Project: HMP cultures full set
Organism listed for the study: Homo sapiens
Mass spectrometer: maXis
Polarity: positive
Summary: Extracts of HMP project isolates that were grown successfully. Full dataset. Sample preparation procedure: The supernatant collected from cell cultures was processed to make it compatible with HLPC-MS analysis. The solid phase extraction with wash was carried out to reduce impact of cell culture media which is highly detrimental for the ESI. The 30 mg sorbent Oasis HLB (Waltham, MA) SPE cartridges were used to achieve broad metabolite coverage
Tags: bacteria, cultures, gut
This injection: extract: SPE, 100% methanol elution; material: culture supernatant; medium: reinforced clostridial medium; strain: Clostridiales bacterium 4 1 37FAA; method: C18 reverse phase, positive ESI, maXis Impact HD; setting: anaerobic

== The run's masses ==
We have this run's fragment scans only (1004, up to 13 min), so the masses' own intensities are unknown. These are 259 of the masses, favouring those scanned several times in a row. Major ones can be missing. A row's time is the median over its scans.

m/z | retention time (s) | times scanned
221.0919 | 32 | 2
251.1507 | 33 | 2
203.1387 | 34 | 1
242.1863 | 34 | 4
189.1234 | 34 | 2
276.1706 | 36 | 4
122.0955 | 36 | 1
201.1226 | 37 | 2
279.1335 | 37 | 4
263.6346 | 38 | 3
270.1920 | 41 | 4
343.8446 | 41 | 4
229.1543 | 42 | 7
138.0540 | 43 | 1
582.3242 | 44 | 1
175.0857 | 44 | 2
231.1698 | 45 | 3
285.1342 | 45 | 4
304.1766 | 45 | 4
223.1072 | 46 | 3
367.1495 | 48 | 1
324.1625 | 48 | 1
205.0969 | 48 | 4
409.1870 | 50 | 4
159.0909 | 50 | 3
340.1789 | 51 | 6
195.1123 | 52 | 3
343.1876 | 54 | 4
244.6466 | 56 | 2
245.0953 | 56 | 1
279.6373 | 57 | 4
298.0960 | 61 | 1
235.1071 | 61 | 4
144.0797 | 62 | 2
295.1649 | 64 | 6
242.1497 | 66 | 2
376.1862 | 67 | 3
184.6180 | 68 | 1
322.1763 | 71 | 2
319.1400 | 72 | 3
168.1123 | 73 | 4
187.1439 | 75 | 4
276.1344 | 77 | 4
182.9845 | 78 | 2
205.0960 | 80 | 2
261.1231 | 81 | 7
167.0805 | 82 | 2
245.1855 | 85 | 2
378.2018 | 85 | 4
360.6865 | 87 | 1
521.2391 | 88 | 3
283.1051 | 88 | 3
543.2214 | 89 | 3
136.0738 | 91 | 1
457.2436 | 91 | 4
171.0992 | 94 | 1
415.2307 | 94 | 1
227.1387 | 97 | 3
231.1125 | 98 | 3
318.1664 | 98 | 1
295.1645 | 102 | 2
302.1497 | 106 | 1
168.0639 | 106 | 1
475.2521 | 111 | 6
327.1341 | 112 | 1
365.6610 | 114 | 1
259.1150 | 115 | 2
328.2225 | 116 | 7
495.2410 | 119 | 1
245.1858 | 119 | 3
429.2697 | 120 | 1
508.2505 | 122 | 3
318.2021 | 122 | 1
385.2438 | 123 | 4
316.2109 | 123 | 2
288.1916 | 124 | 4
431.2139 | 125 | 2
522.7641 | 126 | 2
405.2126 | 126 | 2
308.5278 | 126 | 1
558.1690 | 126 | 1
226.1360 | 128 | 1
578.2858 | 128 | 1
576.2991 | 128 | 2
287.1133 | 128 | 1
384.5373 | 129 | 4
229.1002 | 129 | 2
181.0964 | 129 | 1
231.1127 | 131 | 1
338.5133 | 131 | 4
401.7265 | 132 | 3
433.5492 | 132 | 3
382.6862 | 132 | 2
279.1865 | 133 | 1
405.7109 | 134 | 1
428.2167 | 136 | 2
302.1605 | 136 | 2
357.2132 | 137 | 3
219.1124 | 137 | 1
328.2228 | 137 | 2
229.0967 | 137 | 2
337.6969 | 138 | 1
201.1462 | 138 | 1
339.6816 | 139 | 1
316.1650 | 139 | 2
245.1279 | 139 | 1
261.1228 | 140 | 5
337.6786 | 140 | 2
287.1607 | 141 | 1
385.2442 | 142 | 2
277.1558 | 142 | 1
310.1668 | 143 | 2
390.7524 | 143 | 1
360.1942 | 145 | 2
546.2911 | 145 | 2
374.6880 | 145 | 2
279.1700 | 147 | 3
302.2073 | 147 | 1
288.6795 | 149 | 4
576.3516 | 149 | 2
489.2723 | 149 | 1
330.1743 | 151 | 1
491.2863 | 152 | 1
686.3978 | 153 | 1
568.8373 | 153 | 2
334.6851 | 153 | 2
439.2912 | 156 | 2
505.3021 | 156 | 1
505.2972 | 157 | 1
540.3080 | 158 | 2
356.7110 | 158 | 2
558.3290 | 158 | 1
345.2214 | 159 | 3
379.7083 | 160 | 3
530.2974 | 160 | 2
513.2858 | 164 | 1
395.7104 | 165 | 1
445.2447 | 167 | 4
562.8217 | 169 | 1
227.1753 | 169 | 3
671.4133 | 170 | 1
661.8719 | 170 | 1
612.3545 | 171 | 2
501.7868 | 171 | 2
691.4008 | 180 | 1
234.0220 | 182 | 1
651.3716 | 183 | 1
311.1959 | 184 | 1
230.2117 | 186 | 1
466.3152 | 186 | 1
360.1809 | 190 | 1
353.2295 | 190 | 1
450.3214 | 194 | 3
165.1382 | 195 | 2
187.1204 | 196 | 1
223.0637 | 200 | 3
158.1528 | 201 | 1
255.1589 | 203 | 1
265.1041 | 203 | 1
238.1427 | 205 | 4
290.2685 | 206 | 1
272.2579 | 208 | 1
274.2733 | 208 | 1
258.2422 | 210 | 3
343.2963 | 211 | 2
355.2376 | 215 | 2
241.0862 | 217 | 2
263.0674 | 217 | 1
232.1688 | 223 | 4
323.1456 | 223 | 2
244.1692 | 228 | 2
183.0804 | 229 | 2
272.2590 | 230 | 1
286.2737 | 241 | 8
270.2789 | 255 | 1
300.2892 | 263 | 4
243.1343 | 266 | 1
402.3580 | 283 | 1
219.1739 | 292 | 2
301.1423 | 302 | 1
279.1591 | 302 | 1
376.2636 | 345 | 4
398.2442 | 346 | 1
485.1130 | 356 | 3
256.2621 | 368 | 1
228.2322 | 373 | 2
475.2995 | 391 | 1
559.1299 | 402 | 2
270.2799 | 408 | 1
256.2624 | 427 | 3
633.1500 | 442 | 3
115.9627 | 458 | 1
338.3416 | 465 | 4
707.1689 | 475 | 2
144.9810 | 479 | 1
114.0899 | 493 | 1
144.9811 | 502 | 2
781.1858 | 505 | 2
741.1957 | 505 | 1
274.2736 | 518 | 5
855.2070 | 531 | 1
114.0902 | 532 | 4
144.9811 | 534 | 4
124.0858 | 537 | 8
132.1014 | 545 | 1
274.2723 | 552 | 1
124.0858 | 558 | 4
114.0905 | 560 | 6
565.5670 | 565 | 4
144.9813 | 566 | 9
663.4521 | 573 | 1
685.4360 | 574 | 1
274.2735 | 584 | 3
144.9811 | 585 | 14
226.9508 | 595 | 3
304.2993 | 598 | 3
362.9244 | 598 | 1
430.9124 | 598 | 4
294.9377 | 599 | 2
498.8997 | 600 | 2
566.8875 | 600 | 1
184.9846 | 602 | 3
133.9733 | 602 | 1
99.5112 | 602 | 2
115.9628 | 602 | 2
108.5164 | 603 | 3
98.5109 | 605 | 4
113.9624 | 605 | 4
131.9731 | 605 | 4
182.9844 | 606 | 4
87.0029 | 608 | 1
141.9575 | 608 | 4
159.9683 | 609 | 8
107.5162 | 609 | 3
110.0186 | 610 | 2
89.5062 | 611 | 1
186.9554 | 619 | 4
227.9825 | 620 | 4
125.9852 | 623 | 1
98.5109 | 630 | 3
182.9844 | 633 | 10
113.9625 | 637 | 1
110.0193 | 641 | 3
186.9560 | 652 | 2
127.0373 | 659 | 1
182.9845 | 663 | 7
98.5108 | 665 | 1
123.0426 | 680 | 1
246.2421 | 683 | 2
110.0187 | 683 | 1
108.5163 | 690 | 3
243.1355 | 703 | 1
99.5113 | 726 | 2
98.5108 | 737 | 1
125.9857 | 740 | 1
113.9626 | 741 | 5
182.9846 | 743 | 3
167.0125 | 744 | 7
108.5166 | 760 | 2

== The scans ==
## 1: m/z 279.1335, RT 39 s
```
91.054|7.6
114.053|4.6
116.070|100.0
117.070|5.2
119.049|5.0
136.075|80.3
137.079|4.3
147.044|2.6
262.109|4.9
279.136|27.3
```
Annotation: Putatively tyrosyl-proline (C14H18N2O4, [M+H]+): NC(Cc1ccc(O)cc1)C(=O)N1CCCC1C(=O)O No standard was run, so an isomer is possible.
Fragment ions:
  91.054: C7H7+ benzyl/tropylium
  114.053: C5H8NO2+ (C9H11NO2 lost)
  116.070: C5H10NO2+ (C9H9NO2 lost)
  119.049: C8H7O+ (C6H12N2O3 lost)
  136.075: C8H10NO+ tyrosine immonium
  147.044: C9H7O2+ (C5H12N2O2 lost)
  279.136: C14H19N2O4+ precursor

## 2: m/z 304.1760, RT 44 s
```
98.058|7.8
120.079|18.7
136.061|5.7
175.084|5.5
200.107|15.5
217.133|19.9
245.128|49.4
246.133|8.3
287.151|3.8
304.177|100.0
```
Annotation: [M+H]+ of C15H21N5O2; probably N=C(N)NCCCC1NC(=O)C(Cc2ccccc2)NC1=O or a near isomer. Likely class: Carboxylic acids and derivatives.
Fragment ions:
  120.079: C8H10N+ (C7H12N4O2 lost)
  136.061: C5H6N5+ (C10H16O2 lost)
  200.107: C13H14NO+ (C2H8N4O lost)
  217.133: C13H17N2O+ (C2H5N3O lost)
  245.128: C14H17N2O2+ (CH5N3 lost)
  304.177: C15H22N5O2+ precursor

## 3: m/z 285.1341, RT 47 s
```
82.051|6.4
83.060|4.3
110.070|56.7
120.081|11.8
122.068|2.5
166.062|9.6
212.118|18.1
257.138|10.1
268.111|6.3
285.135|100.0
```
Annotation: Tentatively CYCLO(-HIS-PHE), O=C1NC(Cc2cnc[nH]2)C(=O)NC1Cc1ccccc1 or a related isomer (C15H16N4O2, [M+H]+). Likely class: Carboxylic acids and derivatives.
Fragment ions:
  83.060: C4H7N2+
  110.070: C5H8N3+ (C10H9NO2 lost)
  120.081: C8H10N+ (C7H7N3O2 lost)
  257.138: C14H17N4O+ (CO lost)
  285.135: C15H17N4O2+ precursor

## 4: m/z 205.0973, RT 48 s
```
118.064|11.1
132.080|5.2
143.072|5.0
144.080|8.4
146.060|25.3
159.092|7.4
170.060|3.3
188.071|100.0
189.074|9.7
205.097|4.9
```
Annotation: [M+H]+ of Tryptophan (C11H12N2O2); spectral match. NC(Cc1c[nH]c2ccccc12)C(=O)O Ambiguous: O=C(O)CNCc1c[nH]c2ccccc12 fits too. (Indoles and derivatives).
Fragment ions:
  118.064: C8H8N+ (C3H5NO2 lost)
  132.080: C9H10N+ (C2H3NO2 lost)
  144.080: C10H10N+ (CH3NO2 lost)
  146.060: C9H8NO+ (C2H5NO lost)
  159.092: C10H11N2+ (CH2O2 lost)
  170.060: C11H8NO+ (H2O + NH3 lost)
  188.071: C11H10NO2+ (NH3 lost)
  205.097: C11H13N2O2+ precursor

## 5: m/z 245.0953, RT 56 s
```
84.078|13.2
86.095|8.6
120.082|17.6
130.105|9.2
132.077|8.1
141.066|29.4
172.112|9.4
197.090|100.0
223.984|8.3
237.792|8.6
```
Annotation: Tentatively CSCCC1NC(=O)C2CC(O)CN2C1=O or a related isomer (C10H16N2O3S, [M+H]+). This scan alone may not settle the call.
Fragment ions:
  86.095: C5H12N+ (C5H5NO3S lost)
  141.066: C6H9N2O2+ (C4H8OS lost)
  197.090: C9H13N2O3+ (CH4S lost)

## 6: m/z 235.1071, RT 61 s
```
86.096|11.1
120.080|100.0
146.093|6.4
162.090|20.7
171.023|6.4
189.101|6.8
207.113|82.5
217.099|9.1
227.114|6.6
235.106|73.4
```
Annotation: Tentatively CYCLO(-PHE-SER), O=C1NC(Cc2ccccc2)C(=O)NC1CO or a related isomer (C12H14N2O3, [M+H]+). Likely class: Carboxylic acids and derivatives. This scan alone may not settle the call.
Fragment ions:
  120.080: C8H10N+ (C4H5NO3 lost)
  162.090: C10H12NO+ (C2H3NO2 lost)
  189.101: C11H13N2O+ (CH2O2 lost)
  235.106: C12H15N2O3+ precursor

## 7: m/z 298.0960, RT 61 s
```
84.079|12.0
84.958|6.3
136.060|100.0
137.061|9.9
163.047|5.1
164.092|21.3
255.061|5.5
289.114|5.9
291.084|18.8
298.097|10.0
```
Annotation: Tentatively 5'-methylthioadenosine, CSCC1OC(n2cnc3c(N)ncnc32)C(O)C1O or a related isomer (C11H15N5O3S, [M+H]+).
Fragment ions:
  84.079: C5H10N+
  136.060: C5H6N5+ (C6H10O3S lost)
  164.092: C7H10N5+ (C4H6O3S lost)
  298.097: C11H16N5O3S+ precursor
Chance of each structure for C11H15N5O3S [M+H]+:
  5'-methylthioadenosine, CSCC1OC(n2cnc3c(N)ncnc32)C(O)C1O: 16%
  CSC1C(O)C(CO)OC1n1cnc2c(N)ncnc21: 3%
  none of these: 81%

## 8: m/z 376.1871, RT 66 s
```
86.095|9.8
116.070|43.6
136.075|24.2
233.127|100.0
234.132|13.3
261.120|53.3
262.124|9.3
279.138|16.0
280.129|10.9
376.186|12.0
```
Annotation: Tentatively Pro-Tyr-Pro, O=C(NC(Cc1ccc(O)cc1)C(=O)N1CCCC1C(=O)O)C1CCCN1 or a related isomer (C19H25N3O5, [M+H]+).
Fragment ions:
  86.095: C5H12N+
  116.070: C5H10NO2+
  136.075: C8H10NO+
  233.127: C13H17N2O2+ (C6H9NO3 lost)
  261.120: C14H17N2O3+ (C5H9NO2 lost)
  376.186: C19H26N3O5+ precursor

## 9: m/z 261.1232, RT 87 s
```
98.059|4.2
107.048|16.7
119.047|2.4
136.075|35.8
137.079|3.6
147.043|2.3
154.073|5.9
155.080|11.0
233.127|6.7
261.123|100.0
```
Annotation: Tentative: cyclo(tyrosyl-prolyl) (C14H16N2O3, [M+H]+), O=C1C(Cc2ccc(O)cc2)N=C(O)C2CCCN12, or a close isomer. Compound class: Carboxylic acids and derivatives.
Fragment ions:
  98.059: C5H8NO+ (C9H9NO2 lost)
  107.048: C7H7O+ (C7H10N2O2 lost)
  136.075: C8H10NO+ (C6H7NO2 lost)
  147.043: C9H7O2+ (C5H10N2O lost)
  154.073: C7H10N2O2+•
  155.080: C7H11N2O2+ (C7H6O lost)
  233.127: C13H17N2O2+ (CO lost)
  261.123: C14H17N2O3+ precursor

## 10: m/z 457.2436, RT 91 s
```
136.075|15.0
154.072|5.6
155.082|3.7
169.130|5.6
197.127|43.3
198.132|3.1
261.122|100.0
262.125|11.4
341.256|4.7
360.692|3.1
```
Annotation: Tentatively Mabetailiamide, CC(C)C1NC(=O)C2CCCN2C(=O)C(Cc2ccc(O)cc2)NC(=O)C2CCCN2C1=O or a related isomer (C24H32N4O5, [M+H]+). Likely class: Carboxylic acids and derivatives.
Fragment ions:
  136.075: C8H10NO+
  197.127: C10H17N2O2+
  261.122: C14H17N2O3+ (C10H16N2O2 lost)
  341.256: C22H33N2O+ (C2N2O4 lost)

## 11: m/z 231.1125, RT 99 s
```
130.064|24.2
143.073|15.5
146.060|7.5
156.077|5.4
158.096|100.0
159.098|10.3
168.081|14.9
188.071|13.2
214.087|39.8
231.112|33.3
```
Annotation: Tentative: Tetrahydroharman-3-carboxylic acid (C13H14N2O2, [M+H]+), CC1NC(C(=O)O)Cc2c1[nH]c1ccccc21, or a close isomer.
Fragment ions:
  130.064: C9H8N+ (C4H7NO2 lost)
  143.073: C10H9N+•
  146.060: C9H8NO+ (C4H7NO lost)
  158.096: C11H12N+ (C2H3NO2 lost)
  168.081: C12H10N+ (CH5NO2 lost)
  214.087: C13H12NO2+ (NH3 lost)
  231.112: C13H15N2O2+ precursor

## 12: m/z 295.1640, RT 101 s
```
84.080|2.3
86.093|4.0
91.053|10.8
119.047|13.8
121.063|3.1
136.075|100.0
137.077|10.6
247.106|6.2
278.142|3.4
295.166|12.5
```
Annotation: C15H22N2O4, [M+H]+: H-Tyr-Leu-OH or an isomer (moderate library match). CC(C)CC(NC(=O)C(N)Cc1ccc(O)cc1)C(=O)O The isomer H-Tyr-Ile-OH (CCC(C)C(NC(=O)C(N)Cc1ccc(O)cc1)C(=O)O) fits about as well.
Fragment ions:
  91.053: C7H7+
  119.047: C8H7O+ (C7H16N2O3 lost)
  121.063: C8H9O+ (C7H14N2O3 lost)
  136.075: C8H10NO+ (C7H13NO3 lost)
  295.166: C15H23N2O4+ precursor

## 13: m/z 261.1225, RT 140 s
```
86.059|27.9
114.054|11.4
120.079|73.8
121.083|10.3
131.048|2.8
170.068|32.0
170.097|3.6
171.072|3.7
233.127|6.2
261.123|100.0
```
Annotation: Formula C14H16N2O3, ion [M+H]+. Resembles cyclo(Phe-4-Hyp) (O=C1NC(Cc2ccccc2)C(=O)N2CC(O)CC12) but not peak for peak; possibly an isomer. Belongs to Organic acids and derivatives > Carboxylic acids and derivatives.
Fragment ions:
  114.054: C5H8NO2+ (C9H9NO lost)
  120.079: C8H10N+ (C6H7NO3 lost)
  131.048: C9H7O+ (C5H10N2O2 lost)
  170.068: C7H10N2O3+•
  233.127: C13H17N2O2+ (CO lost)
  261.123: C14H17N2O3+ precursor

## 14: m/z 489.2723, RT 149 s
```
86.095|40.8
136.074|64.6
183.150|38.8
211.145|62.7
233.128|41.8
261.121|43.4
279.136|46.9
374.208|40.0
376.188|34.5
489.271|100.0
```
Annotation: Tentatively CC(C)CC(N)C(=O)N1CCCC1C(=O)NC(Cc1ccc(O)cc1)C(=O)N1CCCC1C(=O)O or a related isomer (C25H36N4O6, [M+H]+). Likely class: Polypeptides.
Fragment ions:
  86.095: C5H12N+
  136.074: C8H10NO+
  233.128: C13H17N2O2+
  261.121: C14H17N2O3+
  279.136: C19H19O2+
  376.188: C24H26NO3+
  489.271: C25H37N4O6+ precursor
Chance of each structure for C25H36N4O6 [M+H]+:
  CC(C)CC(N)C(=O)N1CCCC1C(=O)NC(Cc1ccc(O)cc1)C(=O)N1CCCC1C(=O)O: 34%
  CCC(C)C(N)C(=O)N1CCCC1C(=O)NC(Cc1ccc(O)cc1)C(=O)N1CCCC1C(=O)O (in silico): 6%
  none of these: 60%

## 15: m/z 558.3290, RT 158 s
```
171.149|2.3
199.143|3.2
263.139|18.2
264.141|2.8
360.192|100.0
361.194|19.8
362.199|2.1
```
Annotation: [M+H]+ of C29H43N5O6; probably CC(C)C(N)C(=O)NC(C(=O)N1CCCC1C(=O)N1CCCC1C(=O)NC(Cc1ccccc1)C(=O)O)C(C)C or a near isomer. Likely class: Polypeptides.
Fragment ions:
  360.192: C19H26N3O4+ (C10H18N2O2 lost)

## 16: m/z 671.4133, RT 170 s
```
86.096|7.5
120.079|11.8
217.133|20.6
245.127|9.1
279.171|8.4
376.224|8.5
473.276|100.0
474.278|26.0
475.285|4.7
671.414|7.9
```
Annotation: Tentatively CC(C)CC(NC(=O)C(Cc1ccccc1)NC(=O)C1CCCN1C(=O)C1CCCN1C(=O)C(NC(=O)C(N)C(C)C)C(C)C)C(=O)O or a related isomer (C35H54N6O7, [M+H]+). Likely class: Polypeptides.
Fragment ions:
  86.096: C5H12N+
  120.079: C8H10N+
  217.133: C13H17N2O+
  245.127: C14H17N2O2+
  376.224: C25H30NO2+
  473.276: C25H37N4O5+ (C10H18N2O2 lost)
  671.414: C35H55N6O7+ precursor

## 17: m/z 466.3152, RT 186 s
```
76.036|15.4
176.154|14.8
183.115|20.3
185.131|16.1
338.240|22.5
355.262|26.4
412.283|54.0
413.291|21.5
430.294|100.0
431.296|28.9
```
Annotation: [M+H]+ of C26H43NO6; probably glycohyocholic acid, CC(CCC(=O)NCC(=O)O)C1CCC2C3C(O)C(O)C4CC(O)CCC4(C)C3CCC12C or a near isomer. Likely class: Steroids and steroid derivatives.
Fragment ions:
  176.154: C13H20+•
  183.115: C14H15+
  185.131: C14H17+
  355.262: C24H35O2+
  412.283: C26H38NO3+ (3 H2O lost)
  413.291: C26H39NO3+•
  430.294: C26H40NO4+ (2 H2O lost)
Chance of each structure for C26H43NO6 [M+H]+:
  glycohyocholic acid, CC(CCC(=O)NCC(=O)O)C1CCC2C3C(O)C(O)C4CC(O)CCC4(C)C3CCC12C: 20%
  CC(CCC(=O)NCC(=O)O)C1CCC2C3(O)CCC4CC(O)CCC4(C)C3CC(O)C12C: 6%
  glycocholic acid, CC(CCC(=O)NCC(=O)O)C1CCC2C3C(O)CC4CC(O)CCC4(C)C3CC(O)C12C: 4%
  CC12CCC3C(CCC4CCC(O)C(O)C43C)C1CCC2C(CO)CCC(=O)NCC(=O)O: 3%
  none of these: 67%

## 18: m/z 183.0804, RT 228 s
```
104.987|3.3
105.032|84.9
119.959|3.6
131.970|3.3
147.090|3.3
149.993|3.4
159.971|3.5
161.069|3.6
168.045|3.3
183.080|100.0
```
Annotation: Tentatively Benzophenone, O=C(c1ccccc1)c1ccccc1 (C13H10O, [M+H]+). Likely class: Benzene and substituted derivatives.
Fragment ions:
  105.032: C7H5O+ (C6H6 lost)
  183.080: C13H11O+ precursor
Chance of each structure for C13H10O [M+H]+:
  Benzophenone, O=C(c1ccccc1)c1ccccc1: 60%
  none of these: 40%

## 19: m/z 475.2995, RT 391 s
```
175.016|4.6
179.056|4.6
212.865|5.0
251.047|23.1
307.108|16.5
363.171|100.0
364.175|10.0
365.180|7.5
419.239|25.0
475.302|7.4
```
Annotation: Tentatively bis(2,4-ditert-butylphenyl) hydrogen phosphate, CC(C)(C)c1ccc(OP(=O)(O)Oc2ccc(C(C)(C)C)cc2C(C)(C)C)c(C(C)(C)C)c1 (C28H43O4P, [M+H]+). This scan alone may not settle the call.
Fragment ions:
  307.108: C16H20O4P+ (C12H24 lost)
  363.171: C20H28O4P+ (C8H16 lost)
Chance of each structure for C28H43O4P [M+H]+:
  bis(2,4-ditert-butylphenyl) hydrogen phosphate, CC(C)(C)c1ccc(OP(=O)(O)Oc2ccc(C(C)(C)C)cc2C(C)(C)C)c(C(C)(C)C)c1: 53%
  bis(3,5-ditert-butylphenyl) hydrogen phosphate, CC(C)(C)c1cc(OP(=O)(O)Oc2cc(C(C)(C)C)cc(C(C)(C)C)c2)cc(C(C)(C)C)c1: 3%
  none of these: 44%

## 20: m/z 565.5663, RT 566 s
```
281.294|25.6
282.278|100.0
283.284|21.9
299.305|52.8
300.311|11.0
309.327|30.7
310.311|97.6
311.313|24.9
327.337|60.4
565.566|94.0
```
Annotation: [M+H]+ of C36H72N2O2; probably N-[2-(hexadecanoylamino)ethyl]octadecanamide, CCCCCCCCCCCCCCCCCC(=O)NCCNC(=O)CCCCCCCCCCCCCCC or a near isomer. Likely class: Fatty Acyls.
Fragment ions:
  281.294: C18H37N2+
  282.278: C18H36NO+
  299.305: C18H39N2O+
  309.327: C20H41N2+
  310.311: C20H40NO+
  327.337: C20H43N2O+
  565.566: C36H73N2O2+ precursor

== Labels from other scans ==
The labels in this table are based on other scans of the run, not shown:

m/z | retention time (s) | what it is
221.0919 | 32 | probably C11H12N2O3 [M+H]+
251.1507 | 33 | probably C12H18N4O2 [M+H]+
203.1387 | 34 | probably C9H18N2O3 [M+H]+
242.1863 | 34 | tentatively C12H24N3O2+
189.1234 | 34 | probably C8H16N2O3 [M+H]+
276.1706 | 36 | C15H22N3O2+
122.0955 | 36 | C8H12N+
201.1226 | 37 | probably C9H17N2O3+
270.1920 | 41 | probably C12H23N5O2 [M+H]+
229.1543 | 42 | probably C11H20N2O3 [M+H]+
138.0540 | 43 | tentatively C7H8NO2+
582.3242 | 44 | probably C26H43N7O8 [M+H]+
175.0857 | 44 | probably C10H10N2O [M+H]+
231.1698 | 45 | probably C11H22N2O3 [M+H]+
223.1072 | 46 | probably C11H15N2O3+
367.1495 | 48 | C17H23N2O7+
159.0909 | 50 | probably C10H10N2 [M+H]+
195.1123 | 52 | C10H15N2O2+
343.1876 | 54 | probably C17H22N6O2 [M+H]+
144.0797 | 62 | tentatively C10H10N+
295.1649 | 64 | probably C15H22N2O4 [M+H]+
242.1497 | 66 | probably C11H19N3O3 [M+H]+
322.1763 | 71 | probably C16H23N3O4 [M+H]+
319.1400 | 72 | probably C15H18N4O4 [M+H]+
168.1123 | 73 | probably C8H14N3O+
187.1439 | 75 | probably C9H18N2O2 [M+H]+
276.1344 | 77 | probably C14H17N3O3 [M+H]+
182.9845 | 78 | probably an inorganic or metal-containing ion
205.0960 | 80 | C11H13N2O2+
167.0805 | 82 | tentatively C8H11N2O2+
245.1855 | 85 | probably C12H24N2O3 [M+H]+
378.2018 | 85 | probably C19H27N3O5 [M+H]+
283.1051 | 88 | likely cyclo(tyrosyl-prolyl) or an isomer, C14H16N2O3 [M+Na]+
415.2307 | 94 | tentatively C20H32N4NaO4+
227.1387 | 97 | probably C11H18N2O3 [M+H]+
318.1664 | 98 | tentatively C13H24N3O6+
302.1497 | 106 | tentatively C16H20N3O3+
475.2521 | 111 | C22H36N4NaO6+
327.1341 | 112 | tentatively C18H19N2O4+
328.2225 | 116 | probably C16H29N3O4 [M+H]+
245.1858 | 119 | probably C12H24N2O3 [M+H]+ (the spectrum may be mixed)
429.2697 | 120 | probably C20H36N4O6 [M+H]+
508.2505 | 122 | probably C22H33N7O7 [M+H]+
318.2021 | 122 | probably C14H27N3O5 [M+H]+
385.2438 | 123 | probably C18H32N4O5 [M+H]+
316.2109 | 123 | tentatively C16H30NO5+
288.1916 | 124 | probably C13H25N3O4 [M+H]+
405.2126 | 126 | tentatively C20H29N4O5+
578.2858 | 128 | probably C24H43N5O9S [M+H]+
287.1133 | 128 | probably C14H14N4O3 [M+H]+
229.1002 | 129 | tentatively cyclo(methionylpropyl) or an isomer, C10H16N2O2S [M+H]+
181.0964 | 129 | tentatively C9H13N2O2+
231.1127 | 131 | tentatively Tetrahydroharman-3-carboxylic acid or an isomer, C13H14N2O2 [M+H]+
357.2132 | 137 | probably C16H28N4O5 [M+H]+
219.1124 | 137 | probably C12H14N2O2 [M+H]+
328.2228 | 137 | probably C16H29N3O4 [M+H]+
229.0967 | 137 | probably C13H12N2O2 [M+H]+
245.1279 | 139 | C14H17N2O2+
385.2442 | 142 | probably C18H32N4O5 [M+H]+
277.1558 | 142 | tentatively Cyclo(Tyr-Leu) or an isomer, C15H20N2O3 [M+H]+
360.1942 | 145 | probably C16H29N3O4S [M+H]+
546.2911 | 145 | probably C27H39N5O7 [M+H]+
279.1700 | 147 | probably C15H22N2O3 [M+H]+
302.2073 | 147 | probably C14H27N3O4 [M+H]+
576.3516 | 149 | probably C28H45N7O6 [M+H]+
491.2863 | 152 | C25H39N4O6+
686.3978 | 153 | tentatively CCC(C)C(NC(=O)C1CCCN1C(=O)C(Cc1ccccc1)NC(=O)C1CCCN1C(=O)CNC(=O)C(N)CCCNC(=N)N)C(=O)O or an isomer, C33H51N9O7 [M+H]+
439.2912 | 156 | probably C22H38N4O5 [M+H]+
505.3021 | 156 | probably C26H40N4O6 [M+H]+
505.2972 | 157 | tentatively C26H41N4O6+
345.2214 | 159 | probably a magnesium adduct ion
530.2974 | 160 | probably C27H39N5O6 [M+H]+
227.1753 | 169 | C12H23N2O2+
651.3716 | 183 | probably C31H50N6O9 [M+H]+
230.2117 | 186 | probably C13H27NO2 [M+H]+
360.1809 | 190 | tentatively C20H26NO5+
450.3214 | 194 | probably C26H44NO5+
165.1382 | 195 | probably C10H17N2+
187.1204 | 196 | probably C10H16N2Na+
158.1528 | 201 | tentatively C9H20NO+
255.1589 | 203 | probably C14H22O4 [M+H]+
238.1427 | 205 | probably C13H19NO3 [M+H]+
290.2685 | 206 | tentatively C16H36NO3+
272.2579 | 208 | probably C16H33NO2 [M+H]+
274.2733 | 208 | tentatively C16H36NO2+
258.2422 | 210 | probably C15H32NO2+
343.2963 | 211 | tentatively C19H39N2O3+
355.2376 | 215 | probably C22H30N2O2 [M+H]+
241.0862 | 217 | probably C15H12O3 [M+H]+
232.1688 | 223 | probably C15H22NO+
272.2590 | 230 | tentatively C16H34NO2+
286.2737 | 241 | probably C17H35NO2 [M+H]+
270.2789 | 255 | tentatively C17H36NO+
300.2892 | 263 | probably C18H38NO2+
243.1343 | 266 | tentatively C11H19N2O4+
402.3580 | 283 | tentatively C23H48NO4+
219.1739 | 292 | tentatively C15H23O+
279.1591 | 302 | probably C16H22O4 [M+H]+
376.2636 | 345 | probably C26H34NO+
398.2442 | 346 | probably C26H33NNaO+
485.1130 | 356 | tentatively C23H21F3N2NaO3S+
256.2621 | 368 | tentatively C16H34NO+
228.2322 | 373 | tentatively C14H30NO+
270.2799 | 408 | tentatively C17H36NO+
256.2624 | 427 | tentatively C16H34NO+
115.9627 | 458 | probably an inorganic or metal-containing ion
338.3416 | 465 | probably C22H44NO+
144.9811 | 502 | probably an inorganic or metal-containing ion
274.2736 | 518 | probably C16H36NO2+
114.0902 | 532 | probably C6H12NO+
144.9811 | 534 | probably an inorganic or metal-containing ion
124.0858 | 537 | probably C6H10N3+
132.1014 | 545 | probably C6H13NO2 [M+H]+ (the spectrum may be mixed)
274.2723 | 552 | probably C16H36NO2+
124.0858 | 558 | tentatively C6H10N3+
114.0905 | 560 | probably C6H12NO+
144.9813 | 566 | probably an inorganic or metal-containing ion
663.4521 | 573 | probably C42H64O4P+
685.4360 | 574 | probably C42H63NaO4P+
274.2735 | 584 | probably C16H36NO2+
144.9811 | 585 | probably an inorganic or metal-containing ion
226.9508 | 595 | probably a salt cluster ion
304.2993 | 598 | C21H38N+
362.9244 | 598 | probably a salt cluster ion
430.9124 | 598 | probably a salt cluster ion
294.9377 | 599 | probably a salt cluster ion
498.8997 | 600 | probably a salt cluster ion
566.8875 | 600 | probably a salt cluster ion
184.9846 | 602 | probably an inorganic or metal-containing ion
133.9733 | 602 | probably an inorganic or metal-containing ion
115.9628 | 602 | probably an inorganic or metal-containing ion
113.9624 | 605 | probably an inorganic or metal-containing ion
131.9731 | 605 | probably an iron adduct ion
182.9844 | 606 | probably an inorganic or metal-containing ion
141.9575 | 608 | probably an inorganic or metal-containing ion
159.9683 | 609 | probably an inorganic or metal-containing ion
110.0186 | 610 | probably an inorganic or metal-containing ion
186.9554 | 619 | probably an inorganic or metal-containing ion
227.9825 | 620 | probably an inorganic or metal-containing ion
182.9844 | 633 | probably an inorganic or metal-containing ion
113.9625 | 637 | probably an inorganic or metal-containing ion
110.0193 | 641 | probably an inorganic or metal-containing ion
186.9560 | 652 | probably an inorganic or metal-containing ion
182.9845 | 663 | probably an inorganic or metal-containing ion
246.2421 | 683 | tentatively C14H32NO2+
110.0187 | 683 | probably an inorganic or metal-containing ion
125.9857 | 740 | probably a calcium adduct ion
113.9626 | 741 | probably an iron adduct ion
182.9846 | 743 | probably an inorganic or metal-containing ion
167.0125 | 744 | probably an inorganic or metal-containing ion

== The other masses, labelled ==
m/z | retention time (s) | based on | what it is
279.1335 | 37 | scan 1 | putatively tyrosyl-proline, C14H18N2O4 [M+H]+
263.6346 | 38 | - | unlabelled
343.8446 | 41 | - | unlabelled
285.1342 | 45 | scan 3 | tentatively CYCLO(-HIS-PHE) or an isomer, C15H16N4O2 [M+H]+
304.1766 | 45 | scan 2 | likely N=C(N)NCCCC1NC(=O)C(Cc2ccccc2)NC1=O or an isomer, C15H21N5O2 [M+H]+
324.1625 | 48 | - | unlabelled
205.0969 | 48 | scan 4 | putatively Tryptophan or an isomer, C11H12N2O2 [M+H]+
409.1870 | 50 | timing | probably [2M+H]+ of the molecule that gives 205.0969 (putatively Tryptophan or an isomer)
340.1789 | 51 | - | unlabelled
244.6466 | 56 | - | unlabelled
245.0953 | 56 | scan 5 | tentatively CSCCC1NC(=O)C2CC(O)CN2C1=O or an isomer, C10H16N2O3S [M+H]+
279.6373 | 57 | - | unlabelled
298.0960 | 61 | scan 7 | tentatively 5'-methylthioadenosine or an isomer, C11H15N5O3S [M+H]+
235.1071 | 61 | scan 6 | tentatively CYCLO(-PHE-SER) or an isomer, C12H14N2O3 [M+H]+
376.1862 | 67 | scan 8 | tentatively Pro-Tyr-Pro or an isomer, C19H25N3O5 [M+H]+
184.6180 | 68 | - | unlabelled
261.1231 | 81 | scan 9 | tentatively cyclo(tyrosyl-prolyl) or an isomer, C14H16N2O3 [M+H]+
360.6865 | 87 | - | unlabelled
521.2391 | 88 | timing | probably [2M+H]+ of the molecule that gives 283.1051 (likely cyclo(tyrosyl-prolyl) or an isomer)
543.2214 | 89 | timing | probably [2M+Na]+ of the molecule that gives 283.1051 (likely cyclo(tyrosyl-prolyl) or an isomer)
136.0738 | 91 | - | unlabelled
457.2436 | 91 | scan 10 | tentatively Mabetailiamide or an isomer, C24H32N4O5 [M+H]+
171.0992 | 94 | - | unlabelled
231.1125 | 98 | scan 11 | tentatively Tetrahydroharman-3-carboxylic acid or an isomer, C13H14N2O2 [M+H]+
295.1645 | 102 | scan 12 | tentatively H-Tyr-Leu-OH or an isomer, C15H22N2O4 [M+H]+
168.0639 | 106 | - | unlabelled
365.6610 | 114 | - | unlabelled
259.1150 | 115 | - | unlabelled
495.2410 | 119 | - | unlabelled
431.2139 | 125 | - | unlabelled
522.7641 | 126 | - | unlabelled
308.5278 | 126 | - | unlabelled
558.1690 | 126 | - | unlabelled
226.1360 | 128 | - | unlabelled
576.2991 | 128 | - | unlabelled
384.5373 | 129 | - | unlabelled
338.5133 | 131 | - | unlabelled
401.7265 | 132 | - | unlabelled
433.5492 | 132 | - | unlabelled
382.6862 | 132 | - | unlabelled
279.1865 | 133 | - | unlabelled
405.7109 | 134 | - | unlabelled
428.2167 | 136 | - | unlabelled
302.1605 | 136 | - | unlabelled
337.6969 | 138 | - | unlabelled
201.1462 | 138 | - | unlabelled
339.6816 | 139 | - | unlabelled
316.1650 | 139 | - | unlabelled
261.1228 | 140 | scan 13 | tentatively cyclo(Phe-4-Hyp) or an isomer, C14H16N2O3 [M+H]+
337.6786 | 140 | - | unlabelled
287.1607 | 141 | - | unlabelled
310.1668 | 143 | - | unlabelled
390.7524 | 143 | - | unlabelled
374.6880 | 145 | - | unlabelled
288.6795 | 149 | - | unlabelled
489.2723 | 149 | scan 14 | tentatively CC(C)CC(N)C(=O)N1CCCC1C(=O)NC(Cc1ccc(O)cc1)C(=O)N1CCCC1C(=O)O or an isomer, C25H36N4O6 [M+H]+
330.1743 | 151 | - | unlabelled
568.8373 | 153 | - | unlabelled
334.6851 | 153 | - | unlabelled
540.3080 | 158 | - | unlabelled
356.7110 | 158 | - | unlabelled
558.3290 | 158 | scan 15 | likely CC(C)C(N)C(=O)NC(C(=O)N1CCCC1C(=O)N1CCCC1C(=O)NC(Cc1ccccc1)C(=O)O)C(C)C or an isomer, C29H43N5O6 [M+H]+
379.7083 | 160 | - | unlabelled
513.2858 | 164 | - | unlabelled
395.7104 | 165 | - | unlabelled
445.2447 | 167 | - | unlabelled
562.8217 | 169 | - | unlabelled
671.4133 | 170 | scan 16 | tentatively CC(C)CC(NC(=O)C(Cc1ccccc1)NC(=O)C1CCCN1C(=O)C1CCCN1C(=O)C(NC(=O)C(N)C(C)C)C(C)C)C(=O)O or an isomer, C35H54N6O7 [M+H]+
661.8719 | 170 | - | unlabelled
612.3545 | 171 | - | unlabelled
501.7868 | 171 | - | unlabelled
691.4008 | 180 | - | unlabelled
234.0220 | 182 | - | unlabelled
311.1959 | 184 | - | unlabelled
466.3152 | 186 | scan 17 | likely glycohyocholic acid or an isomer, C26H43NO6 [M+H]+
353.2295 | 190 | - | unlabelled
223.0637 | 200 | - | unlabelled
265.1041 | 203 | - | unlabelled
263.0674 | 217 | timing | probably [M+Na]+ of the molecule that gives 241.0862 (C15H12O3)
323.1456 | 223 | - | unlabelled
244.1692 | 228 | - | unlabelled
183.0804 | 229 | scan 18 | tentatively Benzophenone, C13H10O [M+H]+, usually a lab contaminant
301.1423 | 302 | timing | probably [M+Na]+ of the molecule that gives 279.1591 (C16H22O4)
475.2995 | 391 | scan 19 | tentatively bis(2,4-ditert-butylphenyl) hydrogen phosphate, C28H43O4P [M+H]+, usually a lab contaminant
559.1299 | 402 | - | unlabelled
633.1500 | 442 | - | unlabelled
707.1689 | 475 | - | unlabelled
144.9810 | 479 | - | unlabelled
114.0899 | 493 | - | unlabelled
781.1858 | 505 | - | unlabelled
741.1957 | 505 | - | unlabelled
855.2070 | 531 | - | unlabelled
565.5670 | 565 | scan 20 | likely N-[2-(hexadecanoylamino)ethyl]octadecanamide or an isomer, C36H72N2O2 [M+H]+, usually a lab contaminant
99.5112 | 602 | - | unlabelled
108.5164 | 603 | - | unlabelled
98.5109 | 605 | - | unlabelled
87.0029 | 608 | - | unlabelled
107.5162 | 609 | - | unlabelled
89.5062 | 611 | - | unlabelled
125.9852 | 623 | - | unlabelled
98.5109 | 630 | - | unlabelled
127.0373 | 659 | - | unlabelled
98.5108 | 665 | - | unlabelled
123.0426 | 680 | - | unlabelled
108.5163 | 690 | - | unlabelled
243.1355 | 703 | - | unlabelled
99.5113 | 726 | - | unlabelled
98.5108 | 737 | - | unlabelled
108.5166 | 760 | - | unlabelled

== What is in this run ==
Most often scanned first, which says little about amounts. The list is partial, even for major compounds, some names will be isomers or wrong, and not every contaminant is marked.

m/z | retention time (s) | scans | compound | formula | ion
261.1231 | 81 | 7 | tentatively cyclo(tyrosyl-prolyl) or an isomer | C14H16N2O3 | [M+H]+
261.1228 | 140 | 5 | tentatively cyclo(Phe-4-Hyp) or an isomer | C14H16N2O3 | [M+H]+
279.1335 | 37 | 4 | putatively tyrosyl-proline | C14H18N2O4 | [M+H]+
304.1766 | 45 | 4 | likely N=C(N)NCCCC1NC(=O)C(Cc2ccccc2)NC1=O or an isomer | C15H21N5O2 | [M+H]+
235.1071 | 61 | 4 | tentatively CYCLO(-PHE-SER) or an isomer | C12H14N2O3 | [M+H]+
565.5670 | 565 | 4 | likely N-[2-(hexadecanoylamino)ethyl]octadecanamide or an isomer, usually a lab contaminant | C36H72N2O2 | [M+H]+
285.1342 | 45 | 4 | tentatively CYCLO(-HIS-PHE) or an isomer | C15H16N4O2 | [M+H]+
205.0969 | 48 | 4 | putatively Tryptophan or an isomer | C11H12N2O2 | [M+H]+
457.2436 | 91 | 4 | tentatively Mabetailiamide or an isomer | C24H32N4O5 | [M+H]+
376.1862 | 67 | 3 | tentatively Pro-Tyr-Pro or an isomer | C19H25N3O5 | [M+H]+
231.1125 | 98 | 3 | tentatively Tetrahydroharman-3-carboxylic acid or an isomer | C13H14N2O2 | [M+H]+
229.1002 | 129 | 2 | tentatively cyclo(methionylpropyl) or an isomer | C10H16N2O2S | [M+H]+
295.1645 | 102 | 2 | tentatively H-Tyr-Leu-OH or an isomer | C15H22N2O4 | [M+H]+
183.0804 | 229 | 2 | tentatively Benzophenone, usually a lab contaminant | C13H10O | [M+H]+
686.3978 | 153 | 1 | tentatively CCC(C)C(NC(=O)C1CCCN1C(=O)C(Cc1ccccc1)NC(=O)C1CCCN1C(=O)CNC(=O)C(N)CCCNC(=N)N)C(=O)O or an isomer | C33H51N9O7 | [M+H]+
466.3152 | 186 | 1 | likely glycohyocholic acid or an isomer | C26H43NO6 | [M+H]+
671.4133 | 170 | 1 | tentatively CC(C)CC(NC(=O)C(Cc1ccccc1)NC(=O)C1CCCN1C(=O)C1CCCN1C(=O)C(NC(=O)C(N)C(C)C)C(C)C)C(=O)O or an isomer | C35H54N6O7 | [M+H]+
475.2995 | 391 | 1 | tentatively bis(2,4-ditert-butylphenyl) hydrogen phosphate, usually a lab contaminant | C28H43O4P | [M+H]+
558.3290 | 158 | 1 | likely CC(C)C(N)C(=O)NC(C(=O)N1CCCC1C(=O)N1CCCC1C(=O)NC(Cc1ccccc1)C(=O)O)C(C)C or an isomer | C29H43N5O6 | [M+H]+
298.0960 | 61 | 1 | tentatively 5'-methylthioadenosine or an isomer | C11H15N5O3S | [M+H]+
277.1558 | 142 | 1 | tentatively Cyclo(Tyr-Leu) or an isomer | C15H20N2O3 | [M+H]+
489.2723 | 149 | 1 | tentatively CC(C)CC(N)C(=O)N1CCCC1C(=O)NC(Cc1ccc(O)cc1)C(=O)N1CCCC1C(=O)O or an isomer | C25H36N4O6 | [M+H]+
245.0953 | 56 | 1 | tentatively CSCCC1NC(=O)C2CC(O)CN2C1=O or an isomer | C10H16N2O3S | [M+H]+